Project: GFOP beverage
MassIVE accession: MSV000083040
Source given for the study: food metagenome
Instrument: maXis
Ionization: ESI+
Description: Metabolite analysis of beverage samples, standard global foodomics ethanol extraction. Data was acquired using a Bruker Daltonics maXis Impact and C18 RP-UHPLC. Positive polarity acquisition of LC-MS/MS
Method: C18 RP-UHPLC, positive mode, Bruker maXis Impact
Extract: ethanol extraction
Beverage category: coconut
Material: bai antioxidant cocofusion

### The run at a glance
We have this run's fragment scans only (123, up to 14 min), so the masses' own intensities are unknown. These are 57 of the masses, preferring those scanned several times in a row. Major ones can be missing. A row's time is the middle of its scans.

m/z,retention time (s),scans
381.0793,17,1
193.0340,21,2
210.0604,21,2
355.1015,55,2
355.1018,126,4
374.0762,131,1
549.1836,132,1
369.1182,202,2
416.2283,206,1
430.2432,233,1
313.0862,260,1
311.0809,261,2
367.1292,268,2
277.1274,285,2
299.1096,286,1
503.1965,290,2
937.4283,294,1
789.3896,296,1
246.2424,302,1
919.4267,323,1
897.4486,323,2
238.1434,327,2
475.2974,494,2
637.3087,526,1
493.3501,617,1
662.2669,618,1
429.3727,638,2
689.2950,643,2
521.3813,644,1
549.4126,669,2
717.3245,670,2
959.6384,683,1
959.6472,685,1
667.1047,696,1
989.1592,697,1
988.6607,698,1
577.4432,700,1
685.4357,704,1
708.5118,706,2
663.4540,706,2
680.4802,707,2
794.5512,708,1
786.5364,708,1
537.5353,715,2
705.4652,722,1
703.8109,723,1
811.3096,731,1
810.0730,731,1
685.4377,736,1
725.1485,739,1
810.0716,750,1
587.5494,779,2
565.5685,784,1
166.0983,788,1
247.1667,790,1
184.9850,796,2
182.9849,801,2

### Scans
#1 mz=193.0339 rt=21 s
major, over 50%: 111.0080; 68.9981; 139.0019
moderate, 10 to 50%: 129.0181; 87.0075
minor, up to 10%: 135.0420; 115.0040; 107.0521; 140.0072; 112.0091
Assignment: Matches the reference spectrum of Citric acid. Formula C6H8O7, ion [M+H]+, structure O=C(O)CC(O)(CC(=O)O)C(=O)O. Belongs to Organic acids and derivatives / Carboxylic acids and derivatives.
Peaks: 129.0181: C5H5O4+ | 111.0080: C5H3O3+ | 87.0075: C3H3O3+

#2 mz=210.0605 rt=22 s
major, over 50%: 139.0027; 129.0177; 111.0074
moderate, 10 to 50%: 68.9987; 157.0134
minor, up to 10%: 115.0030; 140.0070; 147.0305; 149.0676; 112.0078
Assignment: Comes out with scan 1, and the two masses fit one molecule, C6H8O7, as [M+H]+ there and [M+NH4]+ here. [M+NH4]+ of C6H8O7, probably Citric acid, O=C(O)CC(O)(CC(=O)O)C(=O)O. (p = 0.79). Likely class: Carboxylic acids and derivatives.
Peaks: 157.0134: C6H5O5+ | 129.0177: C5H5O4+ | 115.0030: C4H3O4+ | 111.0074: C5H3O3+
Possible structures for C6H8O7 [M+NH4]+ (probability): Citric acid, O=C(O)CC(O)(CC(=O)O)C(=O)O, p=79% | other, p=21%

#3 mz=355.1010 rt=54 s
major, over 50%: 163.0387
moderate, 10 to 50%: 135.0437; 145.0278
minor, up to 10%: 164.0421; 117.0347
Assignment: Putatively Chlorogenic Acid (C16H18O9, [M+H]+): O=C(C=Cc1ccc(O)c(O)c1)OC1CC(O)(C(=O)O)CC(O)C1O The spectrum does not separate it from Cryptochlorogenic acid (O=C(C=Cc1ccc(O)c(O)c1)OC1C(O)CC(O)(C(=O)O)CC1O).
Peaks: 163.0387: C9H7O3+ | 145.0278: C9H5O2+ | 135.0437: C8H7O2+

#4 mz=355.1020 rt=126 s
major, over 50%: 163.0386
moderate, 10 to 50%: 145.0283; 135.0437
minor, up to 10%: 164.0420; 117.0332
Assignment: Putatively Chlorogenic Acid (C16H18O9, [M+H]+): O=C(C=Cc1ccc(O)c(O)c1)OC1CC(O)(C(=O)O)CC(O)C1O The spectrum does not separate it from Cryptochlorogenic acid (O=C(C=Cc1ccc(O)c(O)c1)OC1C(O)CC(O)(C(=O)O)CC1O).
Peaks: 163.0386: C9H7O3+ | 145.0283: C9H5O2+ | 135.0437: C8H7O2+ | 117.0332: C8H5O+

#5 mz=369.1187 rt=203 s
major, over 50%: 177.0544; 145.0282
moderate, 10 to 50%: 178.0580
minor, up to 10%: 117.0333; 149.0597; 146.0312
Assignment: [M+H]+, C17H20O9, O(C)c1cc(C=CC(=O)OC2C(O)CC(O)(C(=O)O)CC2O)ccc1O, 4-Feruloylquinic acid [level 2] The spectrum does not separate it from 3-O-Feruloylquinic acid (COc1cc(C=CC(=O)OC2CC(O)(C(=O)O)CC(O)C2O)ccc1O). (Organic oxygen compounds > Organooxygen compounds).
Peaks: 177.0544: C10H9O3+ | 149.0597: C9H9O2+ | 145.0282: C9H5O2+ | 117.0333: C8H5O+

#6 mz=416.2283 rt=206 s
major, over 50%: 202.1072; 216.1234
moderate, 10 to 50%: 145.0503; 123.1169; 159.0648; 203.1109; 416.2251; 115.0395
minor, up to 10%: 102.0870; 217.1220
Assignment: Likely formula C20H33NO8 ([M+H]+, ion C20H34NO8+). (p = 0.93).
Peaks: 416.2251: precursor | 217.1220: C14H17O2+ | 216.1234: C10H18NO4+ | 202.1072: C9H16NO4+ | 159.0648: C7H11O4+ | 145.0503: C6H9O4+ | 123.1169: C9H15+ | 115.0395: C5H7O3+

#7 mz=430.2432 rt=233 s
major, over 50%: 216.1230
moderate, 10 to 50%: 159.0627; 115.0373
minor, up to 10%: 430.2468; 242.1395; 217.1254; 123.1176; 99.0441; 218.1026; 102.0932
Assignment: [M+H]+ of C21H35NO8, probably COC(=O)CCC(=O)OCCN1C(C)(C)CC(OC(=O)CCC(=O)OC)CC1(C)C. (p = 0.78).
Peaks: 430.2468: precursor | 242.1395: C12H20NO4+ | 218.1026: C9H16NO5+ | 216.1230: C10H18NO4+ | 123.1176: C9H15+ | 99.0441: C5H7O2+
Possible structures for C21H35NO8 [M+H]+ (probability): COC(=O)CCC(=O)OCCN1C(C)(C)CC(OC(=O)CCC(=O)OC)CC1(C)C, p=78% | other, p=22%

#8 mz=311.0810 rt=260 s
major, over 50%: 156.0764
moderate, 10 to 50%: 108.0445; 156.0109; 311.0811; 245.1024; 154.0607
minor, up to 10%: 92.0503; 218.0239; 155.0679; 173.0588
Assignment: [M+H]+ of C12H14N4O4S, probably Sulfadimethoxine, COc1cc(NS(=O)(=O)c2ccc(N)cc2)nc(OC)n1. (p = 0.79). Likely class: Benzene and substituted derivatives.
Peaks: 311.0811: precursor | 245.1024: C12H13N4O2+ | 218.0239: C6H8N3O4S+ (piece *S(=O)(=O)Nc1cc(OC)nc(OC)n1) | 156.0764: C6H10N3O2+ (piece *Nc1cc(OC)nc(OC)n1) | 156.0109: C6H6NO2S+ (piece *S(=O)(=O)c1ccc(N)cc1) | 154.0607: C6H8N3O2+ (piece *Nc1cc(OC)nc(OC)n1) | 108.0445: C6H6NO+ | 92.0503: C6H6N+ (piece *c1ccc(N)cc1)
Possible structures for C12H14N4O4S [M+H]+ (probability): Sulfadimethoxine, COc1cc(NS(=O)(=O)c2ccc(N)cc2)nc(OC)n1, p=79% | sulphamoprine, COc1cc(OC)nc(NS(=O)(=O)c2ccc(N)cc2)n1, p=9% | Sulfadoxine, COc1ncnc(NS(=O)(=O)c2ccc(N)cc2)c1OC, p=5% | other, p=7%

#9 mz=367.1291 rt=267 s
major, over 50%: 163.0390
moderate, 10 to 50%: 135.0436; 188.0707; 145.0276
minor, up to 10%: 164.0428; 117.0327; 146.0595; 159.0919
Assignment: [M+H]+, C20H18N2O5, O=C(C=Cc1ccc(O)c(O)c1)NC(Cc1c[nH]c2ccccc12)C(=O)O, N-Caffeoyltryptophan [level 2].
Peaks: 188.0707: C11H10NO2+ (piece *C(Cc1c[nH]c2ccccc12)C(=O)O) | 163.0390: C9H7O3+ caffeoyl acylium | 159.0919: C10H11N2+ tryptophan immonium | 146.0595: C9H8NO+ | 145.0276: C9H5O2+ | 135.0436: C8H7O2+ (piece *C=Cc1ccc(O)c(O)c1) | 117.0327: C8H5O+

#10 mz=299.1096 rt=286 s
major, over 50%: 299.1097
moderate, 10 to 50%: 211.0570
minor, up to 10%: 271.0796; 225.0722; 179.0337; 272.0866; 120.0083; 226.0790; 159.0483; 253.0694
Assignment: C12H20O7, seen as [M+Na]+; assigned to Triethyl citrate, CCOC(=O)CC(O)(CC(=O)OCC)C(=O)OCC. (p = 0.91). Likely class: Carboxylic acids and derivatives.
Peaks: 299.1097: precursor | 271.0796: C10H16NaO7+ | 253.0694: C10H14NaO6+ | 225.0722: C9H14NaO5+ | 211.0570: C8H12NaO5+ | 179.0337: C9H7O4+
Possible structures for C12H20O7 [M+Na]+ (probability): Triethyl citrate, CCOC(=O)CC(O)(CC(=O)OCC)C(=O)OCC, p=91% | other, p=9%

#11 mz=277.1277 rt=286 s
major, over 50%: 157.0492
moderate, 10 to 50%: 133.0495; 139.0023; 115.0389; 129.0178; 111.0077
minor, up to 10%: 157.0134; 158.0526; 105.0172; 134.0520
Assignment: Comes out with scan 10, and together they fit one molecule, C12H20O7, as [M+Na]+ there and [M+H]+ here. C12H20O7, seen as [M+H]+. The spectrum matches Triethyl citrate, CCOC(=O)CC(O)(CC(=O)OCC)C(=O)OCC (MSI level 2).
Peaks: 157.0492: C7H9O4+ | 133.0495: C5H9O4+ | 129.0178: C5H5O4+ | 115.0389: C5H7O3+ | 111.0077: C5H3O3+ | 105.0172: C3H5O4+

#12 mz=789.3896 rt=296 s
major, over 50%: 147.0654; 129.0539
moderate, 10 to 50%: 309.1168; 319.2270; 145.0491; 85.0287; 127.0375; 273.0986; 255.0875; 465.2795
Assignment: C38H60O17, seen as [M+H]+. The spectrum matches Dulcoside a, C=C1CC23CCC4C(C)(C(=O)OC5OC(CO)C(O)C(O)C5O)CCCC4(C)C2CCC1(OC1OC(CO)C(O)C(O)C1OC1OC(C)C(O)C(O)C1O)C3 (MSI level 2). No standard was run, so an isomer is possible. Class: Prenol lipids.
Peaks: 319.2270: C20H31O3+ | 309.1168: C12H21O9+ | 255.0875: C12H15O6+ | 147.0654: C6H11O4+ | 145.0491: C6H9O4+ | 129.0539: C6H9O3+ | 85.0287: C4H5O2+

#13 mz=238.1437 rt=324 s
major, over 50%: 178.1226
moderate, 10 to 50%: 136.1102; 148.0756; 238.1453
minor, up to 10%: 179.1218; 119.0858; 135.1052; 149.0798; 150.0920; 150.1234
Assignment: Likely formula C13H19NO3 ([M+H]+, ion C13H20NO3+). (p = 0.88).
Peaks: 238.1453: precursor | 178.1226: C11H16NO+ | 150.0920: C9H12NO+ | 148.0756: C9H10NO+ | 119.0858: C9H11+

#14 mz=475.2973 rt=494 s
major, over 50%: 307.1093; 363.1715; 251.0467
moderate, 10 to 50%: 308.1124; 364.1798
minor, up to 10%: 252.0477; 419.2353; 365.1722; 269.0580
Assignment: Likely formula C28H43O4P ([M+H]+, ion C28H44O4P+). (p = 0.90). Likely class: Organic phosphoric acids and derivatives.
Peaks: 419.2353: C24H36O4P+ | 364.1798: C20H29O4P+• | 363.1715: C20H28O4P+ | 307.1093: C16H20O4P+ | 251.0467: C12H12O4P+

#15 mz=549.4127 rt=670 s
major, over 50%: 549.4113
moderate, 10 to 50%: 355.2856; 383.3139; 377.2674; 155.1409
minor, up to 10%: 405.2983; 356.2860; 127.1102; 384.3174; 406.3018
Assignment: Likely formula C31H58O6 ([M+Na]+, ion C31H58NaO6+). (p = 0.92). Likely class: Glycerolipids. A better scan would help confirm this.
Peaks: 549.4113: precursor | 405.2983: C23H42NaO4+ | 377.2674: C21H38NaO4+ | 355.2856: C21H39O4+

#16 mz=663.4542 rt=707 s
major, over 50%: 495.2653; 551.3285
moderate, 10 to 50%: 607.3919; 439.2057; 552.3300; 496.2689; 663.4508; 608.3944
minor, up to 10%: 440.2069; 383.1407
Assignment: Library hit: Tris(2,4-di-tert-butylphenyl)phosphate; C42H63O4P; [M+H]+; CC(C)(C)c1ccc(OP(=O)(Oc2ccc(C(C)(C)C)cc2C(C)(C)C)Oc2ccc(C(C)(C)C)cc2C(C)(C)C)c(C(C)(C)C)c1.
Peaks: 663.4508: precursor | 607.3919: C38H56O4P+ | 551.3285: C34H48O4P+ | 495.2653: C30H40O4P+ | 383.1407: C22H24O4P+

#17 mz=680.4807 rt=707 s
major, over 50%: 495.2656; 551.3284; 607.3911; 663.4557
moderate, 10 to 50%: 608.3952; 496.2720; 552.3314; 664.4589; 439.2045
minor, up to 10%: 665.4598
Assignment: Elutes with scan 16, and the two masses fit one molecule, C42H63O4P, as [M+H]+ there and [M+NH4]+ here. [M+NH4]+ of C42H63O4P, probably Tris(2,4-di-tert-butylphenyl)phosphate, CC(C)(C)c1ccc(OP(=O)(Oc2ccc(C(C)(C)C)cc2C(C)(C)C)Oc2ccc(C(C)(C)C)cc2C(C)(C)C)c(C(C)(C)C)c1. (p = 0.84). Likely class: Organic phosphoric acids and derivatives.
Peaks: 664.4589: C42H65O4P+• | 663.4557: C42H64O4P+ | 607.3911: C38H56O4P+ | 551.3284: C34H48O4P+ | 496.2720: C30H41O4P+• | 495.2656: C30H40O4P+ | 439.2045: C26H32O4P+
Possible structures for C42H63O4P [M+NH4]+ (probability): Tris(2,4-di-tert-butylphenyl)phosphate, CC(C)(C)c1ccc(OP(=O)(Oc2ccc(C(C)(C)C)cc2C(C)(C)C)Oc2ccc(C(C)(C)C)cc2C(C)(C)C)c(C(C)(C)C)c1, p=84% | other, p=16%

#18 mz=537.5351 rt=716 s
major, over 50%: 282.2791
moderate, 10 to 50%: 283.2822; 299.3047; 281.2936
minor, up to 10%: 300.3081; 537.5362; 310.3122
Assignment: [M+H]+ of C34H68N2O2; a weak lead is N-[2-(hexadecanoylamino)ethyl]hexadecanamide, CCCCCCCCCCCCCCCC(=O)NCCNC(=O)CCCCCCCCCCCCCCC or something close to it. (p = 0.68). Likely class: Fatty Acyls.
Peaks: 537.5362: precursor | 299.3047: C18H39N2O+ | 282.2791: C18H36NO+ | 281.2936: C18H37N2+

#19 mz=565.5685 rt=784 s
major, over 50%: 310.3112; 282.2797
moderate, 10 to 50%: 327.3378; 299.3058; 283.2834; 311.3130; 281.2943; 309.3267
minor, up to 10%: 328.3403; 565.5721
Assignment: Likely formula C36H72N2O2 ([M+H]+, ion C36H73N2O2+). (p = 0.99). Likely class: Fatty Acyls.
Peaks: 565.5721: precursor | 327.3378: C20H43N2O+ | 310.3112: C20H40NO+ | 309.3267: C20H41N2+ | 299.3058: C18H39N2O+ | 282.2797: C18H36NO+ | 281.2943: C18H37N2+
Possible structures for C36H72N2O2 [M+H]+ (probability): N-[2-(hexadecanoylamino)ethyl]octadecanamide, CCCCCCCCCCCCCCCCCC(=O)NCCNC(=O)CCCCCCCCCCCCCCC, p=61% | other, p=39%

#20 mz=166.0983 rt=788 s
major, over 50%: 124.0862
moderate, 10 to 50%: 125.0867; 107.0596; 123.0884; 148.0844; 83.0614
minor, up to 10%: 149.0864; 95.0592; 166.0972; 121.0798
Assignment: Likely formula C8H11N3O ([M+H]+, ion C8H12N3O+). A better scan would help confirm this. (p = 0.84).
Peaks: 166.0972: precursor | 124.0862: C6H10N3+ | 107.0596: C6H7N2+

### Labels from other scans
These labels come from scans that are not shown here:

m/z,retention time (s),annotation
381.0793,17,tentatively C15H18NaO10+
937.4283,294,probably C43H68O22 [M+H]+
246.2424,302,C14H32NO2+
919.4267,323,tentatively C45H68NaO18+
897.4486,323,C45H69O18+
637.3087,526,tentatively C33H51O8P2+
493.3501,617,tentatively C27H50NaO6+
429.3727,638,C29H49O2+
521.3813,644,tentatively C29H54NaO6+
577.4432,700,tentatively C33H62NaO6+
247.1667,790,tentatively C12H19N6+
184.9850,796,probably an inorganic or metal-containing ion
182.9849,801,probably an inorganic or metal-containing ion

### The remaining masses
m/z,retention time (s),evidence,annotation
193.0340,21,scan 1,"putatively Citric acid, C6H8O7 [M+H]+"
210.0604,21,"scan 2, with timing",probably [M+NH4]+ of the molecule that gives 193.0340 (putatively Citric acid)
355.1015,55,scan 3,"putatively Chlorogenic Acid or an isomer, C16H18O9 [M+H]+"
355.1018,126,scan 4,"putatively Chlorogenic Acid or an isomer, C16H18O9 [M+H]+"
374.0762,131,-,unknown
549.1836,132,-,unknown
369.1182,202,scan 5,"putatively 4-Feruloylquinic acid or an isomer, C17H20O9 [M+H]+"
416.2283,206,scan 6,probably C20H33NO8 [M+H]+
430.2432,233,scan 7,"likely COC(=O)CCC(=O)OCCN1C(C)(C)CC(OC(=O)CCC(=O)OC)CC1(C)C, C21H35NO8 [M+H]+, usually a lab contaminant"
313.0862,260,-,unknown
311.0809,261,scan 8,"likely Sulfadimethoxine, C12H14N4O4S [M+H]+, often an added standard"
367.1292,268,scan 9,"putatively N-Caffeoyltryptophan, C20H18N2O5 [M+H]+"
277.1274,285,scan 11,"putatively Triethyl citrate, C12H20O7 [M+H]+, usually a lab contaminant"
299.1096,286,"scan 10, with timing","probably [M+Na]+ of the molecule that gives 277.1274 (putatively Triethyl citrate), usually a lab contaminant"
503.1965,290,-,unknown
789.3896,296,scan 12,"putatively Dulcoside a or an isomer, C38H60O17 [M+H]+"
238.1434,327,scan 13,probably C13H19NO3 [M+H]+
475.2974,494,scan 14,probably C28H43O4P [M+H]+
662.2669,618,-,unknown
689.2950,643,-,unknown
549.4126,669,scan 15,probably C31H58O6 [M+Na]+
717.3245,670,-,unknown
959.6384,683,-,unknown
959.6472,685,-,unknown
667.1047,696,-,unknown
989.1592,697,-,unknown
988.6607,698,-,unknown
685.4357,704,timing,"probably [M+Na]+ of the molecule that gives 663.4540 (putatively Tris(2,4-di-tert-butylphenyl)phosphate), usually a lab contaminant"
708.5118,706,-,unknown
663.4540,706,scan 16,"putatively Tris(2,4-di-tert-butylphenyl)phosphate, C42H63O4P [M+H]+, usually a lab contaminant"
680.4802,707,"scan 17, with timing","probably [M+NH4]+ of the molecule that gives 663.4540 (putatively Tris(2,4-di-tert-butylphenyl)phosphate), usually a lab contaminant"
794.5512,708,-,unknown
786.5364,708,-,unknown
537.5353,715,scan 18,"tentatively N-[2-(hexadecanoylamino)ethyl]hexadecanamide or an isomer, C34H68N2O2 [M+H]+, usually a lab contaminant"
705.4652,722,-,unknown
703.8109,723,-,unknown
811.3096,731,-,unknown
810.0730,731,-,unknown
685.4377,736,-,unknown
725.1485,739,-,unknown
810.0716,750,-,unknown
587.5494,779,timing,probably [M+Na]+ of the molecule that gives 565.5685 (C36H72N2O2)
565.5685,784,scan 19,probably C36H72N2O2 [M+H]+
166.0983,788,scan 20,probably C8H11N3O [M+H]+

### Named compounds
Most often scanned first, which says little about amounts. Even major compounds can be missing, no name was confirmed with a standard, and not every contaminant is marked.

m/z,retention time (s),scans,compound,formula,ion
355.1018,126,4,putatively Chlorogenic Acid or an isomer,C16H18O9,[M+H]+
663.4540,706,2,"putatively Tris(2,4-di-tert-butylphenyl)phosphate, usually a lab contaminant",C42H63O4P,[M+H]+
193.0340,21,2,putatively Citric acid,C6H8O7,[M+H]+
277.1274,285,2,"putatively Triethyl citrate, usually a lab contaminant",C12H20O7,[M+H]+
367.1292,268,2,putatively N-Caffeoyltryptophan,C20H18N2O5,[M+H]+
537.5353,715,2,"tentatively N-[2-(hexadecanoylamino)ethyl]hexadecanamide or an isomer, usually a lab contaminant",C34H68N2O2,[M+H]+
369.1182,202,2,putatively 4-Feruloylquinic acid or an isomer,C17H20O9,[M+H]+
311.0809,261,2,"likely Sulfadimethoxine, often an added standard",C12H14N4O4S,[M+H]+
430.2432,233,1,"likely COC(=O)CCC(=O)OCCN1C(C)(C)CC(OC(=O)CCC(=O)OC)CC1(C)C, usually a lab contaminant",C21H35NO8,[M+H]+
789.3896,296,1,putatively Dulcoside a or an isomer,C38H60O17,[M+H]+